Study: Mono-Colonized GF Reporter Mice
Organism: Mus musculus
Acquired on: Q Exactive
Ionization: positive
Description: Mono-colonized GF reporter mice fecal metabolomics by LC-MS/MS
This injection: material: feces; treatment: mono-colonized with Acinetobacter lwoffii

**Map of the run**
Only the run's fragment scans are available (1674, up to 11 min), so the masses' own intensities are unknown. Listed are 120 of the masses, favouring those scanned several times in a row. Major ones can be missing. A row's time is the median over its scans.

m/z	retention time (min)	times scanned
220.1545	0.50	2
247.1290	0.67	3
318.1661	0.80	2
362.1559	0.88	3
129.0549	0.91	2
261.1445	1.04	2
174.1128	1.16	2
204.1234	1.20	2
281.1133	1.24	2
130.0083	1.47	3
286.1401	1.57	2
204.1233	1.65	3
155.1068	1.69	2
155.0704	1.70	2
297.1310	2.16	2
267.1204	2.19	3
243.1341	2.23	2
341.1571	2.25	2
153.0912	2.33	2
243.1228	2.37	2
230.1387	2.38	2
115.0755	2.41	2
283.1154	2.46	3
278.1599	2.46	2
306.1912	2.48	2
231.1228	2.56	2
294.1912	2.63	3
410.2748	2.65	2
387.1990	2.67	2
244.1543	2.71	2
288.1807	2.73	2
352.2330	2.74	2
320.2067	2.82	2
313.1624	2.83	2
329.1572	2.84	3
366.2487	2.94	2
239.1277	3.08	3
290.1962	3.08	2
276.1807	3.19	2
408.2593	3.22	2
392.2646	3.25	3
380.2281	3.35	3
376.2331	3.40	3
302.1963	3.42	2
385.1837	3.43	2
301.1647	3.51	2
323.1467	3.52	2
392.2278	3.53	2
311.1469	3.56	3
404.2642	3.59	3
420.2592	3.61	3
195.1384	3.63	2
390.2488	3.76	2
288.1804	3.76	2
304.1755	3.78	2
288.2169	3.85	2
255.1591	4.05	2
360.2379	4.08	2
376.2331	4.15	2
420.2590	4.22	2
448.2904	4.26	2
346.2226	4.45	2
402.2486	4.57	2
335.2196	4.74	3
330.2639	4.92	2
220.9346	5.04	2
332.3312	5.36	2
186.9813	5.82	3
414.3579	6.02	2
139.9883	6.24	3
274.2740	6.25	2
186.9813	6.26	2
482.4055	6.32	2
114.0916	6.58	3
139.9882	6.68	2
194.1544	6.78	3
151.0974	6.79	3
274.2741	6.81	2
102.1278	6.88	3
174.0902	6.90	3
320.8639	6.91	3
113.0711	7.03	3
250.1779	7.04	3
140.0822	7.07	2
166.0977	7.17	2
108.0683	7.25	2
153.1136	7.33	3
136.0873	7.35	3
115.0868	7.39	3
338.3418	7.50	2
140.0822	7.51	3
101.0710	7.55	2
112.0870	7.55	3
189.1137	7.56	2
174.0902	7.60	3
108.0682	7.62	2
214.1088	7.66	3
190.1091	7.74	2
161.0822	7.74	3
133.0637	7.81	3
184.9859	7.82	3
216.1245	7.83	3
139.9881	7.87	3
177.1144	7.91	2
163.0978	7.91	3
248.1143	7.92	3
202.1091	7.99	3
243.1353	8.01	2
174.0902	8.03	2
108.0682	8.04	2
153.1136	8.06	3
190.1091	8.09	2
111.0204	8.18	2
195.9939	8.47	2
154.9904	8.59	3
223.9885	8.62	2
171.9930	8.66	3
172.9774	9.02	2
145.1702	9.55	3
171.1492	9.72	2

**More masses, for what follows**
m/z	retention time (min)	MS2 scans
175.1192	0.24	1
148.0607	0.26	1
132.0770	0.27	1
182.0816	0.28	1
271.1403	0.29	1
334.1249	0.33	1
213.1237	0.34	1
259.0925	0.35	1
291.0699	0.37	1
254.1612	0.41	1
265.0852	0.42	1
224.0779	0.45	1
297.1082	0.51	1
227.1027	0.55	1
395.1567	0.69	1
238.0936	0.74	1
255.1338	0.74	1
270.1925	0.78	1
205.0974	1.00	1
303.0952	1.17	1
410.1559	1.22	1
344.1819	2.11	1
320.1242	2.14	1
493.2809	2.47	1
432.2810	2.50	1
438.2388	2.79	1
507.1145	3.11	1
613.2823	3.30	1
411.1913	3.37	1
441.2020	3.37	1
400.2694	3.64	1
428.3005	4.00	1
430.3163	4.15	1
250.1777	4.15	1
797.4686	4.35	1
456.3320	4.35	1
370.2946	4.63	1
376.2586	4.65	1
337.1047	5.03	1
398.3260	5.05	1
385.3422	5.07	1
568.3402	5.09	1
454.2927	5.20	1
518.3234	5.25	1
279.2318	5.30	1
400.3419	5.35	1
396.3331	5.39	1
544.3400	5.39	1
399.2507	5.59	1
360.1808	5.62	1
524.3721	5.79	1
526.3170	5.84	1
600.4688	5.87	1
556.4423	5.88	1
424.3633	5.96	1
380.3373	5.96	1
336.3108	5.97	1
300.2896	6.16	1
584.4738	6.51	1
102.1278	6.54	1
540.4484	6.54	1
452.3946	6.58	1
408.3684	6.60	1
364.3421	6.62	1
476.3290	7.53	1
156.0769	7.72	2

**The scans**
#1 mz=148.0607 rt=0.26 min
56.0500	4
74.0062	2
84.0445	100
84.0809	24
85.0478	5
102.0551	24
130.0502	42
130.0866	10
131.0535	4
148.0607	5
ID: Level 2: glutamic acid | C5H9NO4 | [M+H]+ | NC(CCC(=O)O)C(=O)O. Class: Carboxylic acids and derivatives.
Peak assignments: m/z 56.0500 C3H6N+; m/z 84.0445 C4H6NO+; m/z 102.0551 C4H8NO2+; m/z 130.0502 C5H8NO3+; m/z 148.0607 precursor

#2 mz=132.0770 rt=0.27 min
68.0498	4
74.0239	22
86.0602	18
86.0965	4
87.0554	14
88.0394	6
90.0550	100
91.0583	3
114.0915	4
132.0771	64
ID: Formula C4H9N3O2, ion [M+H]+. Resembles Creatine (N(C)(CC(=O)O)C(=N)N) but not peak for peak; possibly an isomer.
Peak assignments: m/z 87.0554 C3H7N2O+; m/z 90.0550 C3H8NO2+; m/z 132.0771 precursor

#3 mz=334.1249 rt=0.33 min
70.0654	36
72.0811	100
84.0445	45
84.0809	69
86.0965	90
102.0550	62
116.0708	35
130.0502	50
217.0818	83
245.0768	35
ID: Tentatively Asp-Ala-Glu, CC(NC(=O)C(N)CC(=O)O)C(=O)NC(CCC(=O)O)C(=O)O or a related isomer (C12H19N3O8, [M+H]+).
Peak assignments: m/z 70.0654 C4H8N+; m/z 72.0811 C4H10N+; m/z 84.0445 C4H6NO+; m/z 84.0809 C5H10N+; m/z 86.0965 C5H12N+; m/z 102.0550 C4H8NO2+; m/z 116.0708 C5H10NO2+; m/z 130.0502 C5H8NO3+; m/z 217.0818 C8H13N2O5+; m/z 245.0768 C9H13N2O6+

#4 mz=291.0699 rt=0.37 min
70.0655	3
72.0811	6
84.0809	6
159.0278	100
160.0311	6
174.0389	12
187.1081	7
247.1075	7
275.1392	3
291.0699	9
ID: Likely Inosine, O=c1nc[nH]c2c1ncn2C1OC(CO)C(O)C1O (C10H12N4O5, [M+Na]+).
Chance of each structure for C10H12N4O5 [M+Na]+: Inosine, O=c1nc[nH]c2c1ncn2C1OC(CO)C(O)C1O (74%); O=C1N=CN=C2C1C=NN2C1OC(CO)C(O)C1O (4%); other (22%)
Peak assignments: m/z 72.0811 C4H10N+; m/z 84.0809 C5H10N+; m/z 159.0278 C5H4N4NaO+; m/z 174.0389 C4H6N4O4+•; m/z 291.0699 precursor

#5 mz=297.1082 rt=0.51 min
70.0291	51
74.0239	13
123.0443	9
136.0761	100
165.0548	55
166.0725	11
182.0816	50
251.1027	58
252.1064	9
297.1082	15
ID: [M+H]+ of C13H16N2O6; best candidate, uncertain: NC(CC(=O)NC(Cc1ccc(O)cc1)C(=O)O)C(=O)O.
Chance of each structure for C13H16N2O6 [M+H]+: NC(CC(=O)NC(Cc1ccc(O)cc1)C(=O)O)C(=O)O (62%); Aspartyltyrosine, NC(CC(=O)O)C(=O)NC(Cc1ccc(O)cc1)C(=O)O (9%); other (29%)
Peak assignments: m/z 70.0291 C3H4NO+; m/z 74.0239 C2H4NO2+; m/z 123.0443 C7H7O2+; m/z 136.0761 C8H10NO+; m/z 165.0548 C9H9O3+; m/z 182.0816 C9H12NO3+; m/z 251.1027 C12H15N2O4+; m/z 297.1082 precursor

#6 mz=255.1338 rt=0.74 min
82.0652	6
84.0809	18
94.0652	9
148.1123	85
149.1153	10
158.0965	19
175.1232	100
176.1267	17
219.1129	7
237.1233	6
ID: [M+H]+ of C12H18N2O4; best candidate, uncertain: pyrraline, NC(CCCCn1c(C=O)ccc1CO)C(=O)O. Class: Carboxylic acids and derivatives.
Chance of each structure for C12H18N2O4 [M+H]+: pyrraline, NC(CCCCn1c(C=O)ccc1CO)C(=O)O (68%); NC(CCCCc1cc(CO)[nH]c1C=O)C(=O)O (4%); other (28%)
Peak assignments: m/z 82.0652 C5H8N+; m/z 84.0809 C5H10N+; m/z 94.0652 C6H8N+; m/z 148.1123 C10H14N+; m/z 158.0965 C11H12N+; m/z 175.1232 C11H15N2+; m/z 219.1129 C12H15N2O2+; m/z 237.1233 C12H17N2O3+

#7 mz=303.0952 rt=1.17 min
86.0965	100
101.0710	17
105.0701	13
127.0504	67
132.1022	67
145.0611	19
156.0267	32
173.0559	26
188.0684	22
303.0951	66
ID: Tentatively Asp-Phe, NC(CC(=O)O)C(=O)NC(Cc1ccccc1)C(=O)O or a related isomer (C13H16N2O5, [M+Na]+). Class: Carboxylic acids and derivatives.
Peak assignments: m/z 86.0965 C5H12N+; m/z 101.0710 C4H9N2O+; m/z 105.0701 C8H9+; m/z 127.0504 C5H7N2O2+; m/z 145.0611 C5H9N2O3+; m/z 156.0267 C4H7NNaO4+; m/z 173.0559 C6H9N2O4+; m/z 188.0684 C9H11NNaO2+; m/z 303.0951 precursor

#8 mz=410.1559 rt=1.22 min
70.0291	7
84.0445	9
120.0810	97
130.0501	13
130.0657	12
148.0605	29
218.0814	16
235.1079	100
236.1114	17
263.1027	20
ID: Tentatively Asp-Phe-Glu, NC(CC(=O)O)C(=O)NC(Cc1ccccc1)C(=O)NC(CCC(=O)O)C(=O)O or a related isomer (C18H23N3O8, [M+H]+).
Peak assignments: m/z 70.0291 C3H4NO+; m/z 84.0445 C4H6NO+; m/z 120.0810 C8H10N+; m/z 130.0501 C5H8NO3+; m/z 130.0657 C9H8N+; m/z 148.0605 C5H10NO4+; m/z 218.0814 C12H12NO3+; m/z 235.1079 C12H15N2O3+; m/z 263.1027 C13H15N2O4+

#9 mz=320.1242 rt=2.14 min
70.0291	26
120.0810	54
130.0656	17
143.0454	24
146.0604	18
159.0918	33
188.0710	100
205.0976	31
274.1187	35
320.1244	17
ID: Tentatively aspartyltryptophan, NC(CC(=O)O)C(=O)NC(Cc1c[nH]c2ccccc12)C(=O)O or a related isomer (C15H17N3O5, [M+H]+). Class: Carboxylic acids and derivatives.
Chance of each structure for C15H17N3O5 [M+H]+: aspartyltryptophan, NC(CC(=O)O)C(=O)NC(Cc1c[nH]c2ccccc12)C(=O)O (34%); NC(CC(=O)NC(Cc1c[nH]c2ccccc12)C(=O)O)C(=O)O (3%); other (63%)
Peak assignments: m/z 70.0291 C3H4NO+; m/z 120.0810 C8H10N+; m/z 130.0656 C9H8N+; m/z 143.0454 C5H7N2O3+; m/z 146.0604 C9H8NO+; m/z 159.0918 C10H11N2+; m/z 188.0710 C11H10NO2+; m/z 205.0976 C11H13N2O2+; m/z 274.1187 C14H16N3O3+; m/z 320.1244 precursor

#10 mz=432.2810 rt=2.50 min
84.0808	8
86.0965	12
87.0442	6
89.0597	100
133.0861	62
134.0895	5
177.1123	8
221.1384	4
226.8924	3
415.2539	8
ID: Likely Nonaethylene glycol, OCCOCCOCCOCCOCCOCCOCCOCCOCCO (C18H38O10, [M+NH4]+). Class: Organooxygen compounds.
Chance of each structure for C18H38O10 [M+NH4]+: Nonaethylene glycol, OCCOCCOCCOCCOCCOCCOCCOCCOCCO (86%); other (14%)
Peak assignments: m/z 87.0442 C4H7O2+; m/z 89.0597 C4H9O2+; m/z 133.0861 C6H13O3+; m/z 177.1123 C8H17O4+; m/z 221.1384 C10H21O5+; m/z 415.2539 C18H39O10+

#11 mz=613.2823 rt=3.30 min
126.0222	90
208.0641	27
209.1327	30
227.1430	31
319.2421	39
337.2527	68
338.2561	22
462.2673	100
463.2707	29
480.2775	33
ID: Tentatively 3-Sulfocholyltaurine, CC(CCC(=O)NCCS(=O)(=O)O)C1CCC2C3C(O)CC4CC(OS(=O)(=O)O)CCC4(C)C3CC(O)C12C or a related isomer (C26H45NO10S2, [M+NH4]+). Class: Steroids and steroid derivatives.
Chance of each structure for C26H45NO10S2 [M+NH4]+: 3-Sulfocholyltaurine, CC(CCC(=O)NCCS(=O)(=O)O)C1CCC2C3C(O)CC4CC(OS(=O)(=O)O)CCC4(C)C3CC(O)C12C (36%); CC(CCC(=O)NCCS(=O)(=O)O)C1CCC2C3C(OS(=O)(=O)O)CC4CC(O)CCC4(C)C3CC(O)C12C (10%); other (54%)
Peak assignments: m/z 126.0222 C2H8NO3S+; m/z 208.0641 C7H14NO4S+; m/z 227.1430 C16H19O+

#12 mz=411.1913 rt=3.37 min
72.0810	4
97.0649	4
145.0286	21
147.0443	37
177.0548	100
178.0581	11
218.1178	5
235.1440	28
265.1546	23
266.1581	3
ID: Likely COc1cc(C=CC(=O)NCCCCNC(=O)C=Cc2ccc(O)cc2)ccc1O (C23H26N2O5, [M+H]+). Class: Cinnamic acids and derivatives.
Chance of each structure for C23H26N2O5 [M+H]+: COc1cc(C=CC(=O)NCCCCNC(=O)C=Cc2ccc(O)cc2)ccc1O (71%); Coumaroyl feruloylputrescine, COc1cc(C=CC(=O)N(CCCCN)C(=O)C=Cc2ccc(O)cc2)ccc1O (4%); other (25%)
Peak assignments: m/z 145.0286 C9H5O2+; m/z 147.0443 C9H7O2+ coumaroyl acylium; m/z 177.0548 C10H9O3+ feruloyl acylium; m/z 218.1178 C13H16NO2+; m/z 235.1440 C13H19N2O2+; m/z 265.1546 C14H21N2O3+

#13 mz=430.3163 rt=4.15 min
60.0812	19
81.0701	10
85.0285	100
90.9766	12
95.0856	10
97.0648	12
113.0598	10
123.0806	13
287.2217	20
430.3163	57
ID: acylcarnitine; CAR 16:1;O2; C23H43NO6; [M+H]+.
Peak assignments: m/z 60.0812 C3H10N+; m/z 81.0701 C6H9+; m/z 85.0285 C4H5O2+; m/z 95.0856 C7H11+; m/z 97.0648 C6H9O+; m/z 113.0598 C6H9O2+; m/z 287.2217 C16H31O4+; m/z 430.3163 precursor

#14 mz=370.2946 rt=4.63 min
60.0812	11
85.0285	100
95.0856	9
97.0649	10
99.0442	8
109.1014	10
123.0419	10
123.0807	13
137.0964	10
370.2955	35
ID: Lipid: CAR 14:1 (C21H39NO4, [M+H]+).
Peak assignments: m/z 60.0812 C3H10N+; m/z 85.0285 C4H5O2+; m/z 95.0856 C7H11+; m/z 97.0649 C6H9O+; m/z 99.0442 C5H7O2+; m/z 109.1014 C8H13+; m/z 137.0964 C9H13O+; m/z 370.2955 precursor

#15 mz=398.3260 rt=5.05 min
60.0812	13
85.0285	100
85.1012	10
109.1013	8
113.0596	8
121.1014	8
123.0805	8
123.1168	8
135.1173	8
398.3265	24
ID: Level 3: CAR 16:1 | C23H43NO4 | [M+H]+.
Peak assignments: m/z 60.0812 C3H10N+; m/z 85.0285 C4H5O2+; m/z 85.1012 C6H13+; m/z 109.1013 C8H13+; m/z 113.0596 C6H9O2+; m/z 121.1014 C9H13+; m/z 123.1168 C9H15+; m/z 135.1173 C10H15+; m/z 398.3265 precursor

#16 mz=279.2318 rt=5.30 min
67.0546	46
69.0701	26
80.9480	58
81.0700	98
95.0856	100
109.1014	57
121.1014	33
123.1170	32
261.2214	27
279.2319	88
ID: A weak lead: FA 18:2;O, C18H32O3, [M+H-H2O]+.
Peak assignments: m/z 67.0546 C5H7+; m/z 69.0701 C5H9+; m/z 81.0700 C6H9+; m/z 95.0856 C7H11+; m/z 109.1014 C8H13+; m/z 121.1014 C9H13+; m/z 123.1170 C9H15+; m/z 261.2214 C18H29O+; m/z 279.2319 precursor

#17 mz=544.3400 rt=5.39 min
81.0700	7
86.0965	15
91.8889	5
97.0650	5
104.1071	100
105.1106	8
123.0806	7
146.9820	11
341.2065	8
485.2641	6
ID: C26H52NO7P, [M+Na]+: LPC 18:1 or an isomer (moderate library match). Class: lysophosphatidylcholine.
Peak assignments: m/z 81.0700 C6H9+; m/z 86.0965 C5H12N+; m/z 104.1071 C5H14NO+; m/z 146.9820 C2H5NaO4P+; m/z 485.2641 C23H43NaO7P+

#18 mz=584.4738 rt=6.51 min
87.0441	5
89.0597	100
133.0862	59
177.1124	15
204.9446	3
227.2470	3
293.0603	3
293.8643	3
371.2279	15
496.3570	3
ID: Tentatively CCCCCCCCCCCCCCOCCOCCOCCOCCOCCOCCOCCOCCO or a related isomer (C30H62O9, [M+NH4]+). Class: Organooxygen compounds.
Peak assignments: m/z 87.0441 C4H7O2+; m/z 89.0597 C4H9O2+; m/z 133.0862 C6H13O3+; m/z 177.1124 C8H17O4+; m/z 371.2279 C16H35O9+

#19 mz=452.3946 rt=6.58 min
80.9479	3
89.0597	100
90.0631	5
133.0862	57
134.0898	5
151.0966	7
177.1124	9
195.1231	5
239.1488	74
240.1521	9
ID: Likely CCCCCCCCCCCCCCOCCOCCOCCOCCOCCO or a close isomer (C24H50O6, [M+NH4]+). Class: Organooxygen compounds.
Peak assignments: m/z 151.0966 C6H15O4+; m/z 195.1231 C8H19O5+; m/z 239.1488 C10H23O6+

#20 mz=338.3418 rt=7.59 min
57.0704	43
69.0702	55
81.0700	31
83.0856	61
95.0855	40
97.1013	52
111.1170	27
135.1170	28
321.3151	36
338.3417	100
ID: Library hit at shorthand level: FA 22:1 amide | C22H43NO | [M+H]+.
Peak assignments: m/z 57.0704 C4H9+; m/z 69.0702 C5H9+; m/z 81.0700 C6H9+; m/z 83.0856 C6H11+; m/z 95.0855 C7H11+; m/z 97.1013 C7H13+; m/z 111.1170 C8H15+; m/z 135.1170 C10H15+; m/z 321.3151 C22H41O+; m/z 338.3417 precursor

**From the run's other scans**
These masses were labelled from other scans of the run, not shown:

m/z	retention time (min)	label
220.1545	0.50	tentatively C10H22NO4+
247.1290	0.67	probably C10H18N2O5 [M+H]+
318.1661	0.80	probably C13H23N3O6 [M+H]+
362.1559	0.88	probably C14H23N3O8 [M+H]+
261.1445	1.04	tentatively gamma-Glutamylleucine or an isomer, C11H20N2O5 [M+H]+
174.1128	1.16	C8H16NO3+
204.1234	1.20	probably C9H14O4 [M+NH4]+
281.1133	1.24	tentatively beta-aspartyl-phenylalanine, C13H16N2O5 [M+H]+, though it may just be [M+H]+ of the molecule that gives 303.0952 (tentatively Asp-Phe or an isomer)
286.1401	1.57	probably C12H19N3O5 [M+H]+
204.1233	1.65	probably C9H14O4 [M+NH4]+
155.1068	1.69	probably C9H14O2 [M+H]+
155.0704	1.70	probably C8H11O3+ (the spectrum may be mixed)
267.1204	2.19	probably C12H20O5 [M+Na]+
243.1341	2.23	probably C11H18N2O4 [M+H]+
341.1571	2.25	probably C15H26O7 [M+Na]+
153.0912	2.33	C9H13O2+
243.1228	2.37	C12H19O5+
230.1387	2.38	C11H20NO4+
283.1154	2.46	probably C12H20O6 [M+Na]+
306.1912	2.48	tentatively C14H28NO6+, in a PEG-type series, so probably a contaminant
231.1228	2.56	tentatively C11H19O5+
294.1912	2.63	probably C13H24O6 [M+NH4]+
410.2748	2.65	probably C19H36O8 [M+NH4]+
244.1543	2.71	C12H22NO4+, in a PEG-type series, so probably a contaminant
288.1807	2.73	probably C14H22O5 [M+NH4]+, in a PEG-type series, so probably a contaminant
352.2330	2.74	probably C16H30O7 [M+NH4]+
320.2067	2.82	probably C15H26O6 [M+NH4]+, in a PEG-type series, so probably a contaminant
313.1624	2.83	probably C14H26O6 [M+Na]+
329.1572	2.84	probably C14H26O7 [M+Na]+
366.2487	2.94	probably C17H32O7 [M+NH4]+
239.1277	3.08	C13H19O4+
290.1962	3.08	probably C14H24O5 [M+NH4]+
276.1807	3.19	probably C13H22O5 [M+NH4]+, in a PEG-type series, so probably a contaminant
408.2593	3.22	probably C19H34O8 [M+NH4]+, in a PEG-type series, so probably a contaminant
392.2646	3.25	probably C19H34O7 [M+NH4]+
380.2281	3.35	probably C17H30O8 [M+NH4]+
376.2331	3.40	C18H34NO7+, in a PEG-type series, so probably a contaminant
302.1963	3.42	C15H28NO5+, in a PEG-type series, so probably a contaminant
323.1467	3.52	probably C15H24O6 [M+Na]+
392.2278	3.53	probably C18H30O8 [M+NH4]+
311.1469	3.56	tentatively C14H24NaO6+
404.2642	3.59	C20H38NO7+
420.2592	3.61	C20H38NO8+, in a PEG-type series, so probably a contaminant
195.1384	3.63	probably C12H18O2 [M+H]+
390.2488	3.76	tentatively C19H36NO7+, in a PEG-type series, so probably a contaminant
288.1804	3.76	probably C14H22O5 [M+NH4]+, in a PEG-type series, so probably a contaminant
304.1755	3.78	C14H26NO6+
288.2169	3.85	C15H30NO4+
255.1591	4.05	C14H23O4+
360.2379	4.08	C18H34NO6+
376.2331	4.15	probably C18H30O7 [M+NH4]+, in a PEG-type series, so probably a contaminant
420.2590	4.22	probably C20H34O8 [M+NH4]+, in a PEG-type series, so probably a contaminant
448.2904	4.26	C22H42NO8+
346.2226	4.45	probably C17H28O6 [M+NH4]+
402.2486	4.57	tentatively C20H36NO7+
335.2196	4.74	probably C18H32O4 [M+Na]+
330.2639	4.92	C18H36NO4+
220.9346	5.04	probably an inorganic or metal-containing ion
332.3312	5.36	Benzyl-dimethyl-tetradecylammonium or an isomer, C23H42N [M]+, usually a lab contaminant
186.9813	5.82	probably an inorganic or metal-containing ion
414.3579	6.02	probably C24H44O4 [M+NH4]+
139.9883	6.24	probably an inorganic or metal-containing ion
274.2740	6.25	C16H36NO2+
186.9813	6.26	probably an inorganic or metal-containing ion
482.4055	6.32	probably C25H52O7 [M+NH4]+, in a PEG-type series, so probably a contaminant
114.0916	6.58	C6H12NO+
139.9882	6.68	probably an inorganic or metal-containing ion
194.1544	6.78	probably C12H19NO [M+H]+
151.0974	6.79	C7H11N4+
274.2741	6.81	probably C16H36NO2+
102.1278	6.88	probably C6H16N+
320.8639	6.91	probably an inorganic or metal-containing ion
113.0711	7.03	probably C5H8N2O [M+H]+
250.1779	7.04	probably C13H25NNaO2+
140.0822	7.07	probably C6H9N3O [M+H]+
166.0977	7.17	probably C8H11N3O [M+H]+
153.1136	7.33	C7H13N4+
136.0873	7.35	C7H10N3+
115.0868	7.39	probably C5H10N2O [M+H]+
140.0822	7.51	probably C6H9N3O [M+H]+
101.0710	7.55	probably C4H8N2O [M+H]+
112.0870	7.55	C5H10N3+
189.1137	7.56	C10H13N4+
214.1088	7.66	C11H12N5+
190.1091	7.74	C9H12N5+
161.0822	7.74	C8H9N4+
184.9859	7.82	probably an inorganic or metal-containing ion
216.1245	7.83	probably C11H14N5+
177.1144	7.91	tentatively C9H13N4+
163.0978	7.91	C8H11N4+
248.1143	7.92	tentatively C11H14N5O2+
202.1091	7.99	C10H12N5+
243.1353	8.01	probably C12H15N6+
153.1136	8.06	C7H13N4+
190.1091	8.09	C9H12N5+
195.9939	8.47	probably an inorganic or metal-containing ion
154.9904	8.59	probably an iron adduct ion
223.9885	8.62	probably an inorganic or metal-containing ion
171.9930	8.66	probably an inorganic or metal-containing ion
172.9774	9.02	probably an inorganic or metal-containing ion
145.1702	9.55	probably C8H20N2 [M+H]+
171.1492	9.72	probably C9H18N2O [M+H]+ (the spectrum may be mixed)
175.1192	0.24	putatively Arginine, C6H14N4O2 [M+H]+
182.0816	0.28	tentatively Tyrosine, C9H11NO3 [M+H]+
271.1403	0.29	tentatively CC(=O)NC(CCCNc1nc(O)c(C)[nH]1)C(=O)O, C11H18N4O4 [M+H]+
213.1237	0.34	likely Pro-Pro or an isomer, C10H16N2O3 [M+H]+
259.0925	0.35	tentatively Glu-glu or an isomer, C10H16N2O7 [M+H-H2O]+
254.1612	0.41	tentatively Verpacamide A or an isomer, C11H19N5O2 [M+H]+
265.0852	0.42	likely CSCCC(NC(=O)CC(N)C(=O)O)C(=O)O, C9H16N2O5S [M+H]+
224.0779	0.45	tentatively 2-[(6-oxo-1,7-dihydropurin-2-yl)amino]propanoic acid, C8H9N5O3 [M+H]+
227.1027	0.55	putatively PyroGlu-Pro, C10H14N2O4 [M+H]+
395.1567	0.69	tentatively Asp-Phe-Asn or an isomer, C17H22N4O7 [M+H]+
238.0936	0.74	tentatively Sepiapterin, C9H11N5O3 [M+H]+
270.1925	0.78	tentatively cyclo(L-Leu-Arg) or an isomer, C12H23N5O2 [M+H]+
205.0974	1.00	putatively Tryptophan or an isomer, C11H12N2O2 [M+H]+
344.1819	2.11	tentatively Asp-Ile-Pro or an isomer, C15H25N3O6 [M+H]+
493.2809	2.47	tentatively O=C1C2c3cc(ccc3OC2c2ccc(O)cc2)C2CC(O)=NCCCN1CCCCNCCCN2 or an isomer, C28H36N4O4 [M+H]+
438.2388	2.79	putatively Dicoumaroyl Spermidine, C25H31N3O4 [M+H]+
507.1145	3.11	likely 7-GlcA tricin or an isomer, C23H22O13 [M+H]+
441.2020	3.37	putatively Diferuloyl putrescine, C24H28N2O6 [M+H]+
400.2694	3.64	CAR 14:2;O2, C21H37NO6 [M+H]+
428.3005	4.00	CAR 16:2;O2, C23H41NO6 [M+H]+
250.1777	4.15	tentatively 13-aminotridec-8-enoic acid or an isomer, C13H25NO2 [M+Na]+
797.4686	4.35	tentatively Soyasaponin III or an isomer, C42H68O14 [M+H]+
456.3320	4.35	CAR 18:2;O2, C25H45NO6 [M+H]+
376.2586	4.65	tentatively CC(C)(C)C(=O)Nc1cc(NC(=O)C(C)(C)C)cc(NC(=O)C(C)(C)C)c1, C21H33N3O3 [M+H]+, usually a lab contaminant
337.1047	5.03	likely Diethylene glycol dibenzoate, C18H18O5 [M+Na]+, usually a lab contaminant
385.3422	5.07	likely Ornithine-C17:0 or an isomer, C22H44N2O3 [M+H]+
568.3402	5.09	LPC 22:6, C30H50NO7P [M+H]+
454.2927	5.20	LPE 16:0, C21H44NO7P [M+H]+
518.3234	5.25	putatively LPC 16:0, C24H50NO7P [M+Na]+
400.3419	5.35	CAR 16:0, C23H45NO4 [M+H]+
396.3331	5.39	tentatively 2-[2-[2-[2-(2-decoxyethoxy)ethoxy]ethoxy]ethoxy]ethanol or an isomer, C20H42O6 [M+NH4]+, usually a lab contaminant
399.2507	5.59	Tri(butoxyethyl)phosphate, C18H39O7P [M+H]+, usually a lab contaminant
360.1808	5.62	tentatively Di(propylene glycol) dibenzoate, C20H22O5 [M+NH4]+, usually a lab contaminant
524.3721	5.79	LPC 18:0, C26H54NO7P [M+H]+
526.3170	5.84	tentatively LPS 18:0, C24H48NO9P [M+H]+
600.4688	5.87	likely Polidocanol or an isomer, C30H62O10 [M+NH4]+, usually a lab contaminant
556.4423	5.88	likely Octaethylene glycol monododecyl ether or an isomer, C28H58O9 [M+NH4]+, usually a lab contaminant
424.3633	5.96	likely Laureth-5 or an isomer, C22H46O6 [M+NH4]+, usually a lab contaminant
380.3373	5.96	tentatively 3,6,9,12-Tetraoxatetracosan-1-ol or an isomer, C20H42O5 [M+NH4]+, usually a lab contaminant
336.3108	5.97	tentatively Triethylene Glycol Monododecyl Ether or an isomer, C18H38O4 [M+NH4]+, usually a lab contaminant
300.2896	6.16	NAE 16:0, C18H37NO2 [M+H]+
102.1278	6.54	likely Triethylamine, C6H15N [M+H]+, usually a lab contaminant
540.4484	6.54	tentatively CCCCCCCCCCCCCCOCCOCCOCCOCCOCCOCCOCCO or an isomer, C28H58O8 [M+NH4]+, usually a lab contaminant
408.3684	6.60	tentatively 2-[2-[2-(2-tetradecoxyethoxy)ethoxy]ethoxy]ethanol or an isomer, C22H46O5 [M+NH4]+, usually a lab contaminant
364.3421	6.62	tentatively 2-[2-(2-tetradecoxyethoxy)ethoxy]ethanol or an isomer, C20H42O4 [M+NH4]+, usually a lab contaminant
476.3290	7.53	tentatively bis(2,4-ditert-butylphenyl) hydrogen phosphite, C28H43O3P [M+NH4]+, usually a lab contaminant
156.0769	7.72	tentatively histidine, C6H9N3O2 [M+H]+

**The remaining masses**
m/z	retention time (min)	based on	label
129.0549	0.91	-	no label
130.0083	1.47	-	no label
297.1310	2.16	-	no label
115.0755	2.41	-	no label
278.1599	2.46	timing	probably [M+NH4]+ of the molecule that gives 283.1154 (C12H20O6)
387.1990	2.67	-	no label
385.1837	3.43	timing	probably [M+Na]+ of the molecule that gives 380.2281 (C17H30O8)
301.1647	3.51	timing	probably [M+H]+ of the molecule that gives 323.1467 (C15H24O6)
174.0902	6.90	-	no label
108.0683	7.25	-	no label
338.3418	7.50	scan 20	putatively FA 22:1 amide, C22H43NO [M+H]+, usually a lab contaminant
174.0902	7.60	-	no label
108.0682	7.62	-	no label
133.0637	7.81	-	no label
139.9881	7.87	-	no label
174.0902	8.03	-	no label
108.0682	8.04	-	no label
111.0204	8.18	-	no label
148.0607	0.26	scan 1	putatively glutamic acid, C5H9NO4 [M+H]+
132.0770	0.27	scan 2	tentatively Creatine or an isomer, C4H9N3O2 [M+H]+
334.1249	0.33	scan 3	tentatively Asp-Ala-Glu or an isomer, C12H19N3O8 [M+H]+
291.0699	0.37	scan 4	likely Inosine, C10H12N4O5 [M+Na]+
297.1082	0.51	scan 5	tentatively NC(CC(=O)NC(Cc1ccc(O)cc1)C(=O)O)C(=O)O, C13H16N2O6 [M+H]+
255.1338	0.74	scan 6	tentatively pyrraline, C12H18N2O4 [M+H]+
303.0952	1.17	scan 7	tentatively Asp-Phe or an isomer, C13H16N2O5 [M+Na]+
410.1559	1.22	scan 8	tentatively Asp-Phe-Glu or an isomer, C18H23N3O8 [M+H]+
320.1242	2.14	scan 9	tentatively aspartyltryptophan or an isomer, C15H17N3O5 [M+H]+
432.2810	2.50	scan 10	likely Nonaethylene glycol, C18H38O10 [M+NH4]+, usually a lab contaminant
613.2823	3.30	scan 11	tentatively 3-Sulfocholyltaurine or an isomer, C26H45NO10S2 [M+NH4]+
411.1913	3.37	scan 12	likely COc1cc(C=CC(=O)NCCCCNC(=O)C=Cc2ccc(O)cc2)ccc1O, C23H26N2O5 [M+H]+
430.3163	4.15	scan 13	CAR 16:1;O2, C23H43NO6 [M+H]+
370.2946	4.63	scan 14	CAR 14:1, C21H39NO4 [M+H]+
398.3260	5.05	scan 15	CAR 16:1, C23H43NO4 [M+H]+
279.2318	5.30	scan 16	tentatively FA 18:2;O, C18H32O3 [M+H-H2O]+
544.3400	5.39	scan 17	tentatively LPC 18:1 or an isomer, C26H52NO7P [M+Na]+
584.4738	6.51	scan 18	tentatively CCCCCCCCCCCCCCOCCOCCOCCOCCOCCOCCOCCOCCO or an isomer, C30H62O9 [M+NH4]+, usually a lab contaminant
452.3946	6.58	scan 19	likely CCCCCCCCCCCCCCOCCOCCOCCOCCOCCO or an isomer, C24H50O6 [M+NH4]+, usually a lab contaminant

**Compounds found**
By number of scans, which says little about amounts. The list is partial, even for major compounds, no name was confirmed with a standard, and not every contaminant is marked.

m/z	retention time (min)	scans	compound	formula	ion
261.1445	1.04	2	tentatively gamma-Glutamylleucine or an isomer	C11H20N2O5	[M+H]+
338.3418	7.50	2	putatively FA 22:1 amide, usually a lab contaminant	C22H43NO	[M+H]+
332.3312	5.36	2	Benzyl-dimethyl-tetradecylammonium or an isomer, usually a lab contaminant	C23H42N	[M]+
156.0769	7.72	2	tentatively histidine	C6H9N3O2	[M+H]+
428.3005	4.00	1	CAR 16:2;O2	C23H41NO6	[M+H]+
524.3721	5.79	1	LPC 18:0	C26H54NO7P	[M+H]+
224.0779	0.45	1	tentatively 2-[(6-oxo-1,7-dihydropurin-2-yl)amino]propanoic acid	C8H9N5O3	[M+H]+
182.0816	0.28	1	tentatively Tyrosine	C9H11NO3	[M+H]+
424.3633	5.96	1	likely Laureth-5 or an isomer, usually a lab contaminant	C22H46O6	[M+NH4]+
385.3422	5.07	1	likely Ornithine-C17:0 or an isomer	C22H44N2O3	[M+H]+
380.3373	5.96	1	tentatively 3,6,9,12-Tetraoxatetracosan-1-ol or an isomer, usually a lab contaminant	C20H42O5	[M+NH4]+
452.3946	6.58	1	likely CCCCCCCCCCCCCCOCCOCCOCCOCCOCCO or an isomer, usually a lab contaminant	C24H50O6	[M+NH4]+
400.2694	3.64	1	CAR 14:2;O2	C21H37NO6	[M+H]+
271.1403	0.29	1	tentatively CC(=O)NC(CCCNc1nc(O)c(C)[nH]1)C(=O)O	C11H18N4O4	[M+H]+
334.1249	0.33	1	tentatively Asp-Ala-Glu or an isomer	C12H19N3O8	[M+H]+
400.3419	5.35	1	CAR 16:0	C23H45NO4	[M+H]+
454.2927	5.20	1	LPE 16:0	C21H44NO7P	[M+H]+
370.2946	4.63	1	CAR 14:1	C21H39NO4	[M+H]+
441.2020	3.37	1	putatively Diferuloyl putrescine	C24H28N2O6	[M+H]+
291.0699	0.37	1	likely Inosine	C10H12N4O5	[M+Na]+
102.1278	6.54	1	likely Triethylamine, usually a lab contaminant	C6H15N	[M+H]+
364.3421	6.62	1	tentatively 2-[2-(2-tetradecoxyethoxy)ethoxy]ethanol or an isomer, usually a lab contaminant	C20H42O4	[M+NH4]+
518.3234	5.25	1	putatively LPC 16:0	C24H50NO7P	[M+Na]+
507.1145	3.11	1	likely 7-GlcA tricin or an isomer	C23H22O13	[M+H]+
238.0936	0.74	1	tentatively Sepiapterin	C9H11N5O3	[M+H]+
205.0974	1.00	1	putatively Tryptophan or an isomer	C11H12N2O2	[M+H]+
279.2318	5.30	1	tentatively FA 18:2;O	C18H32O3	[M+H-H2O]+
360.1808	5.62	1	tentatively Di(propylene glycol) dibenzoate, usually a lab contaminant	C20H22O5	[M+NH4]+
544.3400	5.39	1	tentatively LPC 18:1 or an isomer	C26H52NO7P	[M+Na]+
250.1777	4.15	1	tentatively 13-aminotridec-8-enoic acid or an isomer	C13H25NO2	[M+Na]+
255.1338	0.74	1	tentatively pyrraline	C12H18N2O4	[M+H]+
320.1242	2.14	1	tentatively aspartyltryptophan or an isomer	C15H17N3O5	[M+H]+
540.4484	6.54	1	tentatively CCCCCCCCCCCCCCOCCOCCOCCOCCOCCOCCOCCO or an isomer, usually a lab contaminant	C28H58O8	[M+NH4]+
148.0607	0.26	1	putatively glutamic acid	C5H9NO4	[M+H]+
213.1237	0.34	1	likely Pro-Pro or an isomer	C10H16N2O3	[M+H]+
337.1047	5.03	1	likely Diethylene glycol dibenzoate, usually a lab contaminant	C18H18O5	[M+Na]+
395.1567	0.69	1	tentatively Asp-Phe-Asn or an isomer	C17H22N4O7	[M+H]+
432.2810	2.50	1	likely Nonaethylene glycol, usually a lab contaminant	C18H38O10	[M+NH4]+
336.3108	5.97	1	tentatively Triethylene Glycol Monododecyl Ether or an isomer, usually a lab contaminant	C18H38O4	[M+NH4]+
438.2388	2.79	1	putatively Dicoumaroyl Spermidine	C25H31N3O4	[M+H]+
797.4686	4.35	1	tentatively Soyasaponin III or an isomer	C42H68O14	[M+H]+
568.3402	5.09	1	LPC 22:6	C30H50NO7P	[M+H]+
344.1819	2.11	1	tentatively Asp-Ile-Pro or an isomer	C15H25N3O6	[M+H]+
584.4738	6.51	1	tentatively CCCCCCCCCCCCCCOCCOCCOCCOCCOCCOCCOCCOCCO or an isomer, usually a lab contaminant	C30H62O9	[M+NH4]+
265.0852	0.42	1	likely CSCCC(NC(=O)CC(N)C(=O)O)C(=O)O	C9H16N2O5S	[M+H]+
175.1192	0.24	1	putatively Arginine	C6H14N4O2	[M+H]+
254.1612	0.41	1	tentatively Verpacamide A or an isomer	C11H19N5O2	[M+H]+
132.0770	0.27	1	tentatively Creatine or an isomer	C4H9N3O2	[M+H]+
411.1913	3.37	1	likely COc1cc(C=CC(=O)NCCCCNC(=O)C=Cc2ccc(O)cc2)ccc1O	C23H26N2O5	[M+H]+
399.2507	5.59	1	Tri(butoxyethyl)phosphate, usually a lab contaminant	C18H39O7P	[M+H]+
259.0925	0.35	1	tentatively Glu-glu or an isomer	C10H16N2O7	[M+H-H2O]+
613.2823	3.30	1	tentatively 3-Sulfocholyltaurine or an isomer	C26H45NO10S2	[M+NH4]+
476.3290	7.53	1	tentatively bis(2,4-ditert-butylphenyl) hydrogen phosphite, usually a lab contaminant	C28H43O3P	[M+NH4]+
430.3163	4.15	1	CAR 16:1;O2	C23H43NO6	[M+H]+
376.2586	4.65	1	tentatively CC(C)(C)C(=O)Nc1cc(NC(=O)C(C)(C)C)cc(NC(=O)C(C)(C)C)c1, usually a lab contaminant	C21H33N3O3	[M+H]+
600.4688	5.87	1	likely Polidocanol or an isomer, usually a lab contaminant	C30H62O10	[M+NH4]+
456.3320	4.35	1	CAR 18:2;O2	C25H45NO6	[M+H]+
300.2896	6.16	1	NAE 16:0	C18H37NO2	[M+H]+
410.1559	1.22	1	tentatively Asp-Phe-Glu or an isomer	C18H23N3O8	[M+H]+
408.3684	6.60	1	tentatively 2-[2-[2-(2-tetradecoxyethoxy)ethoxy]ethoxy]ethanol or an isomer, usually a lab contaminant	C22H46O5	[M+NH4]+
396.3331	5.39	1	tentatively 2-[2-[2-[2-(2-decoxyethoxy)ethoxy]ethoxy]ethoxy]ethanol or an isomer, usually a lab contaminant	C20H42O6	[M+NH4]+
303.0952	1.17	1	tentatively Asp-Phe or an isomer	C13H16N2O5	[M+Na]+
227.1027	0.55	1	putatively PyroGlu-Pro	C10H14N2O4	[M+H]+
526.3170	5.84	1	tentatively LPS 18:0	C24H48NO9P	[M+H]+
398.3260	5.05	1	CAR 16:1	C23H43NO4	[M+H]+
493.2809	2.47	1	tentatively O=C1C2c3cc(ccc3OC2c2ccc(O)cc2)C2CC(O)=NCCCN1CCCCNCCCN2 or an isomer	C28H36N4O4	[M+H]+
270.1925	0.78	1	tentatively cyclo(L-Leu-Arg) or an isomer	C12H23N5O2	[M+H]+
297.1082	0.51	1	tentatively NC(CC(=O)NC(Cc1ccc(O)cc1)C(=O)O)C(=O)O	C13H16N2O6	[M+H]+
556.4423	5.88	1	likely Octaethylene glycol monododecyl ether or an isomer, usually a lab contaminant	C28H58O9	[M+NH4]+